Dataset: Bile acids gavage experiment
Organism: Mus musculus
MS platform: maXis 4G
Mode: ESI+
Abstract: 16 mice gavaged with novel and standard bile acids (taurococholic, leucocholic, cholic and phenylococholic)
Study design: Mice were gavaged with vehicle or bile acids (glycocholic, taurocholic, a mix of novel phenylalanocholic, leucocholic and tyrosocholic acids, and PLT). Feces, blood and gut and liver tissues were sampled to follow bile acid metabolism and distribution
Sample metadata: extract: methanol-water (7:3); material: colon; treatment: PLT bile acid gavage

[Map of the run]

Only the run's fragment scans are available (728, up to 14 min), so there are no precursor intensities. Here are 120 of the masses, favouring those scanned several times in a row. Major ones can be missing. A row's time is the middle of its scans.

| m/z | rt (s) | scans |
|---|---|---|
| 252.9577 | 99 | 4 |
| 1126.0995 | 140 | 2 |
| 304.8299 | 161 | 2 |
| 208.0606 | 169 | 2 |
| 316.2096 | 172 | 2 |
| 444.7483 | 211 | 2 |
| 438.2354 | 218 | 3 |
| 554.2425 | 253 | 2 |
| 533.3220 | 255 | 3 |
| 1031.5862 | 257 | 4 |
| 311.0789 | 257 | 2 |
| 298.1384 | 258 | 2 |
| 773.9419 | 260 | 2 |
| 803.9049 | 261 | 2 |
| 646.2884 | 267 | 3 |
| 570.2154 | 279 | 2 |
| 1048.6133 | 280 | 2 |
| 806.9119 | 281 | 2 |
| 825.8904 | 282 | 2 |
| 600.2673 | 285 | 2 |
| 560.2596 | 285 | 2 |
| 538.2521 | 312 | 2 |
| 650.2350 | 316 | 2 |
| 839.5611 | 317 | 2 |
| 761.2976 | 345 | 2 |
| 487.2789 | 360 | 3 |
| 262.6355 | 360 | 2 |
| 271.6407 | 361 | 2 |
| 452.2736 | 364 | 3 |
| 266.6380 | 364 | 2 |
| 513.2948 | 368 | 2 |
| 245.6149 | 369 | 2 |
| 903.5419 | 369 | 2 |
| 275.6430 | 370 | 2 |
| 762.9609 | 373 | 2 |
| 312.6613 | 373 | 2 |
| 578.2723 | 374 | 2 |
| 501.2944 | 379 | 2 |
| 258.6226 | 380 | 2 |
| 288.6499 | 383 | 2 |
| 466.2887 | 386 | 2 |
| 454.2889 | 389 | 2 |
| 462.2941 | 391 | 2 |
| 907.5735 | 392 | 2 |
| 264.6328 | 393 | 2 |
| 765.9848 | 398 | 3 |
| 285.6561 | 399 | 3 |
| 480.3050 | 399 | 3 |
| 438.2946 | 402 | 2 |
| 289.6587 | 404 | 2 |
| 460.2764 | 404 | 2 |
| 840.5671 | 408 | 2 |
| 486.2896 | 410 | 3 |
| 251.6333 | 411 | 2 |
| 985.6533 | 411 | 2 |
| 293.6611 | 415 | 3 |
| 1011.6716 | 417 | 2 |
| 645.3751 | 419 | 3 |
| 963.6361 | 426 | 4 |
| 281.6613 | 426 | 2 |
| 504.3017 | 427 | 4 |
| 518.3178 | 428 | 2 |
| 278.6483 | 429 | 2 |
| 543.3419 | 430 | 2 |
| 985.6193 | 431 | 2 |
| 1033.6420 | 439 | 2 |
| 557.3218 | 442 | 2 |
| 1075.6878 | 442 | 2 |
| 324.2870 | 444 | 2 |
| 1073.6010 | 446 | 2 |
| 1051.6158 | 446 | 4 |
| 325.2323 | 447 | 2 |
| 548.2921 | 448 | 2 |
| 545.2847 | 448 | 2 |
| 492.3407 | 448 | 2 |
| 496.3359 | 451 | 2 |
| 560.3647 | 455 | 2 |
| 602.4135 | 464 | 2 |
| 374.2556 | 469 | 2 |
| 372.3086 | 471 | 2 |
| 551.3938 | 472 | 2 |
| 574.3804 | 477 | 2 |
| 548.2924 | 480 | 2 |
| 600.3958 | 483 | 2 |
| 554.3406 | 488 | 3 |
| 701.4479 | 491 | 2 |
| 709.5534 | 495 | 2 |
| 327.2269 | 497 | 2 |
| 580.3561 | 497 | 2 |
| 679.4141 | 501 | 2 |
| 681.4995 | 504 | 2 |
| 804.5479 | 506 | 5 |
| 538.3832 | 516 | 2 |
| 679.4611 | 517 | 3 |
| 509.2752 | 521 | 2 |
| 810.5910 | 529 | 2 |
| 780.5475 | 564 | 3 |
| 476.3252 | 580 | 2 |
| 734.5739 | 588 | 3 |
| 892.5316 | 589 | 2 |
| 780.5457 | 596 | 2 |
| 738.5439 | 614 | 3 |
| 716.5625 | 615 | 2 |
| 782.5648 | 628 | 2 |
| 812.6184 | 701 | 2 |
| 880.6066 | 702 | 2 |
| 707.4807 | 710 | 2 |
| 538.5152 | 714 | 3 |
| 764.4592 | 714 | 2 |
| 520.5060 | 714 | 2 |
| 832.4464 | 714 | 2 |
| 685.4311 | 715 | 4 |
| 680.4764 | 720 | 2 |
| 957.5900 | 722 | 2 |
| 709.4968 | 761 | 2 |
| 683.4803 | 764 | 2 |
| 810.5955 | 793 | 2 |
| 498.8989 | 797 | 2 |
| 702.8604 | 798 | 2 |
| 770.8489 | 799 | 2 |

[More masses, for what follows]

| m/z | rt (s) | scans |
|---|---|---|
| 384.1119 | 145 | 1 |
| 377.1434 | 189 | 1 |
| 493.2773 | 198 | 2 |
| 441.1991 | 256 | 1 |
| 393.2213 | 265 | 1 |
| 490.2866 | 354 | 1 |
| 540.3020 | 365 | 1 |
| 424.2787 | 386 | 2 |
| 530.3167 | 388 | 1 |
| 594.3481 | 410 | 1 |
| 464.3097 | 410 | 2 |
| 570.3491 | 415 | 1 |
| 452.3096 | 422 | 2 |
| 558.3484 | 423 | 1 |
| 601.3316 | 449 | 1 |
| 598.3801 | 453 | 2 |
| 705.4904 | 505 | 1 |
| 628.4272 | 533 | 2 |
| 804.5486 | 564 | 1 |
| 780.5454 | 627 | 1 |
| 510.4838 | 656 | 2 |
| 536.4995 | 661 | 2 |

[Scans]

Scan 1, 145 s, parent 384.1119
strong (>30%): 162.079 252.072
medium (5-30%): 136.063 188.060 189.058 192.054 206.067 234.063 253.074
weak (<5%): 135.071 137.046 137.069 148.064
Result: Level 2: S-N6-succinyladenosine | C14H17N5O8 | [M+H]+ | O=C(O)CC(Nc1ncnc2c1ncn2C1OC(CO)C(O)C1O)C(=O)O. Belongs to Purine nucleosides.
Peak assignments: 252.072 C9H10N5O4+ (piece *n1cnc2c(NC(CC(=O)O)C(=O)O)ncnc21); 234.063 C11H10N2O4+•; 206.067 C8H8N5O2+; 162.079 C9H10N2O+•; 136.063 C7H8N2O+•

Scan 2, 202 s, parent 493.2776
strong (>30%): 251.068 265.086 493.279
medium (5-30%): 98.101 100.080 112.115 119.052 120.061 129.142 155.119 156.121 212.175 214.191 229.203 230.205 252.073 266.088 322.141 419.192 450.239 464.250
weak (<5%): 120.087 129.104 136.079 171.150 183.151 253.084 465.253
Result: [M+H]+ of C28H36N4O4; a weak lead is O=C1C2c3cc(ccc3OC2c2ccc(O)cc2)C2CC(O)=NCCCN1CCCCNCCCN2 or something close to it. A better scan would help confirm this. Confidence 0.51.
Peak assignments: 493.279 precursor; 450.239 C26H32N3O4+; 322.141 C18H18N4O2+•; 265.086 C17H13O3+; 251.068 C14H9N3O2+•; 214.191 C11H24N3O+; 212.175 C11H22N3O+
Structure candidates for C28H36N4O4 [M+H]+, most likely first: O=C1C2c3cc(ccc3OC2c2ccc(O)cc2)C2CC(O)=NCCCN1CCCCNCCCN2: 31%; O=C1CC2NCCCNCCCCN(CCCN1)C(=O)C=Cc1ccc(O)c(c1)Oc1ccc2cc1: 11%; O=C1CC2NCCCNCCCCN(CCCN1)C(=O)C1c3c(cccc32)OC1c1ccc(O)cc1: 10%; O=C1CC2NCCCCNCCCN(CCCN1)C(=O)C1c3cc2ccc3OC1c1ccc(O)cc1: 5%; none of these: 43%

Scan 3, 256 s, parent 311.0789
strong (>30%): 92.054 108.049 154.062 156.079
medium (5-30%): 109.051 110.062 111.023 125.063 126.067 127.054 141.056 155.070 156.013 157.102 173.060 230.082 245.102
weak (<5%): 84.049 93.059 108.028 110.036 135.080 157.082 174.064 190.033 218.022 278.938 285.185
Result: Likely Sulfadimethoxine, COc1cc(NS(=O)(=O)c2ccc(N)cc2)nc(OC)n1 (C12H14N4O4S, [M+H]+). Confidence 0.78. Likely class: Benzene and substituted derivatives.
Peak assignments: 245.102 C12H13N4O2+; 218.022 C6H8N3O4S+ (piece *S(=O)(=O)Nc1cc(OC)nc(OC)n1); 155.070 C8H11O3+; 154.062 C8H10O3+•; 141.056 C10H7N+•; 135.080 C9H11O+; 127.054 C10H7+; 126.067 C5H8N3O+; 108.028 C2H6NO4+
Structure candidates for C12H14N4O4S [M+H]+, most likely first: Sulfadimethoxine, COc1cc(NS(=O)(=O)c2ccc(N)cc2)nc(OC)n1: 78%; Sulfadoxine, COc1ncnc(NS(=O)(=O)c2ccc(N)cc2)c1OC: 8%; sulphamoprine, COc1cc(OC)nc(NS(=O)(=O)c2ccc(N)cc2)n1: 7%; none of these: 7%

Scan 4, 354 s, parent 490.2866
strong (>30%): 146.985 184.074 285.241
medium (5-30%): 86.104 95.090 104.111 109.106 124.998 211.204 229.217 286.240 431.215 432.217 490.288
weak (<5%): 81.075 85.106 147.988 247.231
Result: Likely the lipid LPC 14:0 (C22H46NO7P, [M+Na]+). A better scan would help confirm this. Confidence 0.71.
Peak assignments: 490.288 precursor; 431.215 C19H37NaO7P+; 285.241 C17H33O3+; 229.217 C14H29O2+; 146.985 C4H4O4P+

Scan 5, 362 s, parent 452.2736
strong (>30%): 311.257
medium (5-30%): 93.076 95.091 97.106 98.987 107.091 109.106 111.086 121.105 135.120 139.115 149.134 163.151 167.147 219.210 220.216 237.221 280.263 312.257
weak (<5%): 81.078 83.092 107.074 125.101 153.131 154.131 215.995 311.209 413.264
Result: lysophosphatidylethanolamine; LPE 16:1; C21H42NO7P; [M+H]+.
Peak assignments: 413.264 C19H42O7P+; 311.257 C19H35O3+; 280.263 C18H34NO+; 237.221 C16H29O+; 219.210 C16H27+

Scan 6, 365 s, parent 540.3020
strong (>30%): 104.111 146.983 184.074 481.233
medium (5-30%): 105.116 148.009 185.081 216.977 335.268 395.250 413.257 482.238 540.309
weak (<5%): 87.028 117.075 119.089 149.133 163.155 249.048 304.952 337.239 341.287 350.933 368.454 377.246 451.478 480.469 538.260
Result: Tentatively the lipid LPC 18:3 (C26H48NO7P, [M+Na]+).

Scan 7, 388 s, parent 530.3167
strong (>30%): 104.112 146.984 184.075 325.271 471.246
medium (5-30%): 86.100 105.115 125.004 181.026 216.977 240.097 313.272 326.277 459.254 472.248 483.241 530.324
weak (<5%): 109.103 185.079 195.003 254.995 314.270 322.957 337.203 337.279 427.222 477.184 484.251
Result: Tentatively the lipid LPC 17:1 (C25H50NO7P, [M+Na]+). Confidence 0.55.
Peak assignments: 530.324 precursor; 471.246 C22H41NaO7P+; 325.271 C18H38NaO3+; 313.272 C19H37O3+; 195.003 C3H9NaO6P+; 184.075 C12H10NO+; 146.984 C4H4O4P+

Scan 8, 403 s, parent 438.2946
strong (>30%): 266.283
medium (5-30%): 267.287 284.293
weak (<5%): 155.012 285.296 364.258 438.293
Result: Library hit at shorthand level: LPE O-16:1 | C21H44NO6P | [M+H]+. Belongs to ether lysophosphatidylethanolamine.
Peak assignments: 438.293 precursor; 284.293 C18H38NO+; 266.283 C18H36N+

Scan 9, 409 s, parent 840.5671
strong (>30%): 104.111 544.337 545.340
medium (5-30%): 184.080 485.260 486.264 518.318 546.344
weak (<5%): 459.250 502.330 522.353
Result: Tentatively the lipid PC 36:2;O2 (C44H84NO10P, [M+Na]+). This ion alone may not settle the call. Confidence 0.65.

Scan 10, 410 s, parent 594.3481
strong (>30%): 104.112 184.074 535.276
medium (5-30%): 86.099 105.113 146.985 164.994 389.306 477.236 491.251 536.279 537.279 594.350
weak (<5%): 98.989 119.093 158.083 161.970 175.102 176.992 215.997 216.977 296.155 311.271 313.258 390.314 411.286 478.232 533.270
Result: Tentatively the lipid LPC 22:4 (C30H54NO7P, [M+Na]+).

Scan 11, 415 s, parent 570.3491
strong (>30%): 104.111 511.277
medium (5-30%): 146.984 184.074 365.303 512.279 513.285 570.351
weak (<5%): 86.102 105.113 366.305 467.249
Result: Tentatively the lipid LPC 20:2 (C28H54NO7P, [M+Na]+). Confidence 0.53.
Peak assignments: 570.351 precursor; 511.277 C25H45NaO7P+; 146.984 C4H4O4P+

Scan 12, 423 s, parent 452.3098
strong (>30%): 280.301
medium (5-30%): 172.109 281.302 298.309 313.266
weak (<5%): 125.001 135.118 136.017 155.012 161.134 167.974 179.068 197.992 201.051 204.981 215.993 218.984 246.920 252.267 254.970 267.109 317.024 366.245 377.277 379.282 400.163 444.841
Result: Tentatively the lipid LPE O-17:1 (C22H46NO6P, [M+H]+). Confidence 0.80.
Peak assignments: 298.309 C19H40NO+; 280.301 C19H38N+

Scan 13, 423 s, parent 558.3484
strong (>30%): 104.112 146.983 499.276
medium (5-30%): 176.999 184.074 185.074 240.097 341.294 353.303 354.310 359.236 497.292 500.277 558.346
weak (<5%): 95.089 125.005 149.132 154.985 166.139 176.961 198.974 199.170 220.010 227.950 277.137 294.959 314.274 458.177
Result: Likely the lipid LPC 19:1 (C27H54NO7P, [M+Na]+). Confidence 0.76.
Peak assignments: 558.346 precursor; 499.276 C24H45NaO7P+; 199.170 C12H23O2+; 146.983 C4H4O4P+

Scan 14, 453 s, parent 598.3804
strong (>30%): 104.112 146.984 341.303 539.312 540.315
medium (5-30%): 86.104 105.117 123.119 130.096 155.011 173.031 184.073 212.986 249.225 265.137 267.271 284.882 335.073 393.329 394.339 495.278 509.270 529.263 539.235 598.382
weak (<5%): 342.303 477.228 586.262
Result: Likely the lipid LPC 22:2 (C30H58NO7P, [M+Na]+). Confidence 0.79.
Peak assignments: 598.382 precursor; 539.312 C27H49NaO7P+; 341.303 C21H41O3+; 146.984 C4H4O4P+

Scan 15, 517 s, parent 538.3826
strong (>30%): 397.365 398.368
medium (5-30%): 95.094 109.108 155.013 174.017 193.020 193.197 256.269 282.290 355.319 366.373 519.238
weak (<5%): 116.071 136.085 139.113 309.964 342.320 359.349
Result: Level 3: LPE 22:0 | C27H56NO7P | [M+H]+.
Peak assignments: 397.365 C25H49O3+; 366.373 C24H48NO+; 355.319 C22H43O3+; 174.017 C2H9NO6P+; 116.071 C5H10NO2+

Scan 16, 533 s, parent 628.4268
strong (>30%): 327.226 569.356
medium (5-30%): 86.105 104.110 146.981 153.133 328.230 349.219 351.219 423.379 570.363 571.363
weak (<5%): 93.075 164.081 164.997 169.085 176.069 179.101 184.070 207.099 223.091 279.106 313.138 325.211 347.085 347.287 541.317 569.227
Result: Likely the lipid LPC 24:1 (C32H64NO7P, [M+Na]+). Confidence 0.89.
Peak assignments: 569.356 C29H55NaO7P+; 423.379 C25H52NaO3+; 207.099 C10H16NaO3+; 169.085 C9H13O3+; 146.981 C2H5NaO4P+

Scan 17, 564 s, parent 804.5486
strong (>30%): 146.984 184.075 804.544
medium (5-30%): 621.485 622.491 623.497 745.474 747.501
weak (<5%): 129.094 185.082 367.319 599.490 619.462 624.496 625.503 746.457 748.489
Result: Likely the lipid PC 38:7 (C46H78NO8P, [M+H]+). Confidence 0.89.
Peak assignments: 804.544 precursor; 623.497 C34H72O7P+; 184.075 C12H10NO+; 146.984 C4H4O4P+

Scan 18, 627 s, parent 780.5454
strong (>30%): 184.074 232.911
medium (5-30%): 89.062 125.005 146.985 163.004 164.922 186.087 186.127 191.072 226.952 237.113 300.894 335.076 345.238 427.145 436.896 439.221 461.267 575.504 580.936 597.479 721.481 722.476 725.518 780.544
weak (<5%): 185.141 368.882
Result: Likely the lipid PC 36:5 (C44H78NO8P, [M+H]+). Confidence 0.76.
Peak assignments: 780.544 precursor; 722.476 C40H69NO8P+; 721.481 C41H70O8P+; 575.504 C37H67O4+; 461.267 C23H42O7P+; 186.127 C13H16N+; 184.074 C5H15NO4P+; 146.985 C4H4O4P+

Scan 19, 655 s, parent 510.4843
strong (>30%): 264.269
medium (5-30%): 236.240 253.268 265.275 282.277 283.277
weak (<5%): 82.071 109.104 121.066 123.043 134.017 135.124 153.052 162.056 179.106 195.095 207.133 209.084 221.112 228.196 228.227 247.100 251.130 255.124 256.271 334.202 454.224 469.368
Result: [M+H]+ of Cer 18:1;O2/14:0, C32H63NO3 (rule-based lipid annotation).
Peak assignments: 264.269 C18H34N+; 123.043 C7H7O2+

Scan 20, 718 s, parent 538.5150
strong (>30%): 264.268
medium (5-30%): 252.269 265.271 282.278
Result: The fragments point to ceramide: Cer 18:1;O2/16:0, C34H67NO3, [M+H]+.
Peak assignments: 282.278 C18H36NO+; 264.268 C18H34N+; 252.269 C17H34N+

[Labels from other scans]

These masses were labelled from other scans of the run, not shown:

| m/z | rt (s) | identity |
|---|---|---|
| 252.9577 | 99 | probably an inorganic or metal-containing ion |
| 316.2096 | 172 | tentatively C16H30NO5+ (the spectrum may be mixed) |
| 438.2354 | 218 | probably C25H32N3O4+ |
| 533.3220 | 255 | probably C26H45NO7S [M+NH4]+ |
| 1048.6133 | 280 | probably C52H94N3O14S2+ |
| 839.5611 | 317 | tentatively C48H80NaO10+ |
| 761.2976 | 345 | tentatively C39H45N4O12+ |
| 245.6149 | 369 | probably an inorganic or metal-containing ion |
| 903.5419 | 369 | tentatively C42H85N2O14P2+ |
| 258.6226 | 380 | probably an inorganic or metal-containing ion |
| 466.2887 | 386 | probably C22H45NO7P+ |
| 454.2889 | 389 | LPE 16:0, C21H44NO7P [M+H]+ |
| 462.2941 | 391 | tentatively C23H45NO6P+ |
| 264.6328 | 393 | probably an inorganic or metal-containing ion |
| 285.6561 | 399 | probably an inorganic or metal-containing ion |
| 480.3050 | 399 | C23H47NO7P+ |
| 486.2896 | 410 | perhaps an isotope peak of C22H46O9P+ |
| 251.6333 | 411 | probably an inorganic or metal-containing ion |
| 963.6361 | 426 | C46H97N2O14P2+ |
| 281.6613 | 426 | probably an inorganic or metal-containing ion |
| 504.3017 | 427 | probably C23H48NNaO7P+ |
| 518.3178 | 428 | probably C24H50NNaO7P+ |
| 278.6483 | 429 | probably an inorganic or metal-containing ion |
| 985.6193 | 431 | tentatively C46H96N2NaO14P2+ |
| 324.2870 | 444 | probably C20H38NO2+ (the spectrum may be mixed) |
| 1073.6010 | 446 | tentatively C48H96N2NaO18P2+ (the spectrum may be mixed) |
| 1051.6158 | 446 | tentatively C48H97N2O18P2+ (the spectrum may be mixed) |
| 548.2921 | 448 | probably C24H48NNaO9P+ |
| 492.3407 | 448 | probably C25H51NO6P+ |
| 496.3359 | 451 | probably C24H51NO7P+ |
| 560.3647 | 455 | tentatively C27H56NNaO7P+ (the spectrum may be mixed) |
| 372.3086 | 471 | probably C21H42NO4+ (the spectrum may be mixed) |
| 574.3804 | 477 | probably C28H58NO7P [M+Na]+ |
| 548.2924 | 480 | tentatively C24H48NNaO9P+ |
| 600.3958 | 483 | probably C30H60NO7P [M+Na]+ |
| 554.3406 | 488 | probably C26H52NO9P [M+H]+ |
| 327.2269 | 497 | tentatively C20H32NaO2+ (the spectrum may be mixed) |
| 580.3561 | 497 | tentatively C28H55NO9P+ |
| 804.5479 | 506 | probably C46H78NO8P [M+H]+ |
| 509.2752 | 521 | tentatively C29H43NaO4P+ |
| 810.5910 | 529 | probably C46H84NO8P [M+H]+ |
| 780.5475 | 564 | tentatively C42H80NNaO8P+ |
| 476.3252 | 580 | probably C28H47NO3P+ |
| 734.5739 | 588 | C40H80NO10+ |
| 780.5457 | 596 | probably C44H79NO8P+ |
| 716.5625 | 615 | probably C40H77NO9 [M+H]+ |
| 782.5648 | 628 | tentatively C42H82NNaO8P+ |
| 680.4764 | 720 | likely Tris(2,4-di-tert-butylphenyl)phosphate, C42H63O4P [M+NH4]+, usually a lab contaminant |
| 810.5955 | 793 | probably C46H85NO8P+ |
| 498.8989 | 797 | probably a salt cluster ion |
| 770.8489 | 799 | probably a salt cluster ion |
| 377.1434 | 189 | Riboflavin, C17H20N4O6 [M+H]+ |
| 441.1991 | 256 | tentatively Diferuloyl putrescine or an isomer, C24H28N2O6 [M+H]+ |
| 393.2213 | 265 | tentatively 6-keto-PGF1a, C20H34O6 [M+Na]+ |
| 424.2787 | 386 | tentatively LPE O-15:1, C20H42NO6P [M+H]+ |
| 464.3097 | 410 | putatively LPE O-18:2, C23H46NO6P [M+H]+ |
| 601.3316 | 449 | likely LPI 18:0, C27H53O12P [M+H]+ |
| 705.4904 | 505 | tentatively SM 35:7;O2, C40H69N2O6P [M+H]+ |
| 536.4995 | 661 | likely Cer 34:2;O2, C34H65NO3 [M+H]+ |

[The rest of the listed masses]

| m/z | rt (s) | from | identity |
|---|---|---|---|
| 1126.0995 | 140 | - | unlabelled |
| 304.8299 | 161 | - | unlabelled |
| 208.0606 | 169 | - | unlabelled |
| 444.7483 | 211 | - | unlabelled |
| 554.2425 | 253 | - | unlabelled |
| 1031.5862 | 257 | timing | probably [2M+H]+ of the molecule that gives 533.3220 (C26H45NO7S) |
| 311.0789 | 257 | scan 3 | likely Sulfadimethoxine, C12H14N4O4S [M+H]+, often an added standard |
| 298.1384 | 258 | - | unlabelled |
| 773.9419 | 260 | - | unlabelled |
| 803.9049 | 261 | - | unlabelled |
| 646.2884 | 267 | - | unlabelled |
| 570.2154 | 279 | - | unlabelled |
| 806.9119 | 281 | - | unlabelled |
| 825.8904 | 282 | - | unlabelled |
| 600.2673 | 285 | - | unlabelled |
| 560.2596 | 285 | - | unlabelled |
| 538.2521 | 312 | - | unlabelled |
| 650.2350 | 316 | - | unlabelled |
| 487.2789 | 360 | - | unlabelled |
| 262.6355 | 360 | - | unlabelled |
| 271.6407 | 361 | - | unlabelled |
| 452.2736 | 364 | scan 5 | LPE 16:1, C21H42NO7P [M+H]+ |
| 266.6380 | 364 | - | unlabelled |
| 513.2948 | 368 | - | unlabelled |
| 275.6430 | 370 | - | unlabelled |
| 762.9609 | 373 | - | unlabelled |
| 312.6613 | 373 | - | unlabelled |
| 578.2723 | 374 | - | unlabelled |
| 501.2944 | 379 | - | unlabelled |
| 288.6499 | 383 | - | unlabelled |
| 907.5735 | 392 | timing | probably [2M+H]+ of the molecule that gives 454.2889 (LPE 16:0) |
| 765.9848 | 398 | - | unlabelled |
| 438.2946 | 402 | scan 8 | putatively LPE O-16:1, C21H44NO6P [M+H]+ |
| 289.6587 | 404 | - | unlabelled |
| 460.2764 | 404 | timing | probably [M+Na]+ of the molecule that gives 438.2946 (putatively LPE O-16:1) |
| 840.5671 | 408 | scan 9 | tentatively PC 36:2;O2, C44H84NO10P [M+Na]+ |
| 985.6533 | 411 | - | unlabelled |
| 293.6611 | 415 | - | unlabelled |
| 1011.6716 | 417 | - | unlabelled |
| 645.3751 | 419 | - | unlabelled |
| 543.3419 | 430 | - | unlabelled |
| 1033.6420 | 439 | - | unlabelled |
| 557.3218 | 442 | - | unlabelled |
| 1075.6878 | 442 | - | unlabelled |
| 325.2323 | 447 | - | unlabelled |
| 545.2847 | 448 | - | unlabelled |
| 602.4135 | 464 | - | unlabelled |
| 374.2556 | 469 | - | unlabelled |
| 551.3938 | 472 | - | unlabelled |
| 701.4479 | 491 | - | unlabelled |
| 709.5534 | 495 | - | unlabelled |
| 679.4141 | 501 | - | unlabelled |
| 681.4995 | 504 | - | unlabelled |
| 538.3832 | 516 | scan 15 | LPE 22:0, C27H56NO7P [M+H]+ |
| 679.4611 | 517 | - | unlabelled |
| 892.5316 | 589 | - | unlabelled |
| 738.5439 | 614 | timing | probably [M+Na]+ of the molecule that gives 716.5625 (C40H77NO9) |
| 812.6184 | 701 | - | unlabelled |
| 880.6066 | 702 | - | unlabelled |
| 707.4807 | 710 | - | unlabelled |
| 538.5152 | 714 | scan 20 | Cer 18:1;O2/16:0, C34H67NO3 [M+H]+ |
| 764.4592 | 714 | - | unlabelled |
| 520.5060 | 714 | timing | probably [M+H-H2O]+ of the molecule that gives 538.5152 (Cer 18:1;O2/16:0) |
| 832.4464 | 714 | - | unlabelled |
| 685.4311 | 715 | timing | probably [M+Na]+ of the molecule that gives 680.4764 (likely Tris(2,4-di-tert-butylphenyl)phosphate), usually a lab contaminant |
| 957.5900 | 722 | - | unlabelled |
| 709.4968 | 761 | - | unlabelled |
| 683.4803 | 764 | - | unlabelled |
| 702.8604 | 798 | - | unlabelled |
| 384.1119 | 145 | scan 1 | putatively S-N6-succinyladenosine, C14H17N5O8 [M+H]+ |
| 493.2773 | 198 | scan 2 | tentatively O=C1C2c3cc(ccc3OC2c2ccc(O)cc2)C2CC(O)=NCCCN1CCCCNCCCN2 or an isomer, C28H36N4O4 [M+H]+ |
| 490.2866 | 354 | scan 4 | likely LPC 14:0, C22H46NO7P [M+Na]+ |
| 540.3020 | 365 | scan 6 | tentatively LPC 18:3, C26H48NO7P [M+Na]+ |
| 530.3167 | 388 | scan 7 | tentatively LPC 17:1, C25H50NO7P [M+Na]+, often an added standard |
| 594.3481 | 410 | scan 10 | tentatively LPC 22:4, C30H54NO7P [M+Na]+ |
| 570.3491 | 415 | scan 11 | tentatively LPC 20:2, C28H54NO7P [M+Na]+ |
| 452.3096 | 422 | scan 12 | tentatively LPE O-17:1, C22H46NO6P [M+H]+ |
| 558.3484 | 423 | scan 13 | likely LPC 19:1, C27H54NO7P [M+Na]+ |
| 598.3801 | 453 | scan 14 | likely LPC 22:2, C30H58NO7P [M+Na]+ |
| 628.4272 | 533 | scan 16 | likely LPC 24:1, C32H64NO7P [M+Na]+ |
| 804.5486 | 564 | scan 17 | likely PC 38:7, C46H78NO8P [M+H]+ |
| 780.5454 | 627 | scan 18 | likely PC 36:5, C44H78NO8P [M+H]+ |
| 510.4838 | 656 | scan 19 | Cer 18:1;O2/14:0, C32H63NO3 [M+H]+ |

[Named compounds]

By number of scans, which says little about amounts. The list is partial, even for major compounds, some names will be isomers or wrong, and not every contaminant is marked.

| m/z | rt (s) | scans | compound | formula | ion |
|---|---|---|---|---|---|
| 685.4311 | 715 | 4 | likely Tris(2,4-di-tert-butylphenyl)phosphate, usually a lab contaminant | C42H63O4P | probably [M+Na]+ |
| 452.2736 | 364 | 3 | LPE 16:1 | C21H42NO7P | [M+H]+ |
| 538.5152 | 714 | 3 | Cer 18:1;O2/16:0 | C34H67NO3 | [M+H]+ |
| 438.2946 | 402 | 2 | putatively LPE O-16:1 | C21H44NO6P | [M+H]+ |
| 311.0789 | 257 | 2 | likely Sulfadimethoxine, often an added standard | C12H14N4O4S | [M+H]+ |
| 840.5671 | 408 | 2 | tentatively PC 36:2;O2 | C44H84NO10P | [M+Na]+ |
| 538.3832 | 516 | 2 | LPE 22:0 | C27H56NO7P | [M+H]+ |
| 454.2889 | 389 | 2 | LPE 16:0 | C21H44NO7P | [M+H]+ |
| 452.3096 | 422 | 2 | tentatively LPE O-17:1 | C22H46NO6P | [M+H]+ |
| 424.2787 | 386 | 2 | tentatively LPE O-15:1 | C20H42NO6P | [M+H]+ |
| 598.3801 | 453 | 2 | likely LPC 22:2 | C30H58NO7P | [M+Na]+ |
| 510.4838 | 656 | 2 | Cer 18:1;O2/14:0 | C32H63NO3 | [M+H]+ |
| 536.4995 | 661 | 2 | likely Cer 34:2;O2 | C34H65NO3 | [M+H]+ |
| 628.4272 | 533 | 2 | likely LPC 24:1 | C32H64NO7P | [M+Na]+ |
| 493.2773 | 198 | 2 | tentatively O=C1C2c3cc(ccc3OC2c2ccc(O)cc2)C2CC(O)=NCCCN1CCCCNCCCN2 or an isomer | C28H36N4O4 | [M+H]+ |
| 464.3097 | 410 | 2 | putatively LPE O-18:2 | C23H46NO6P | [M+H]+ |
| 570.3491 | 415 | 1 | tentatively LPC 20:2 | C28H54NO7P | [M+Na]+ |
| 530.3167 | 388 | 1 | tentatively LPC 17:1, often an added standard | C25H50NO7P | [M+Na]+ |
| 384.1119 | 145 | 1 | putatively S-N6-succinyladenosine | C14H17N5O8 | [M+H]+ |
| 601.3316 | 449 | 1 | likely LPI 18:0 | C27H53O12P | [M+H]+ |
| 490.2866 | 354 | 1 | likely LPC 14:0 | C22H46NO7P | [M+Na]+ |
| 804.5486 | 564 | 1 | likely PC 38:7 | C46H78NO8P | [M+H]+ |
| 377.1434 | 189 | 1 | Riboflavin | C17H20N4O6 | [M+H]+ |
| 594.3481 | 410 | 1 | tentatively LPC 22:4 | C30H54NO7P | [M+Na]+ |
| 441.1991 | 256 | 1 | tentatively Diferuloyl putrescine or an isomer | C24H28N2O6 | [M+H]+ |
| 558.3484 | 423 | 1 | likely LPC 19:1 | C27H54NO7P | [M+Na]+ |
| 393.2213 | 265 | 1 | tentatively 6-keto-PGF1a | C20H34O6 | [M+Na]+ |
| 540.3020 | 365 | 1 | tentatively LPC 18:3 | C26H48NO7P | [M+Na]+ |
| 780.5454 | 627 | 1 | likely PC 36:5 | C44H78NO8P | [M+H]+ |
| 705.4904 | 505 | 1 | tentatively SM 35:7;O2 | C40H69N2O6P | [M+H]+ |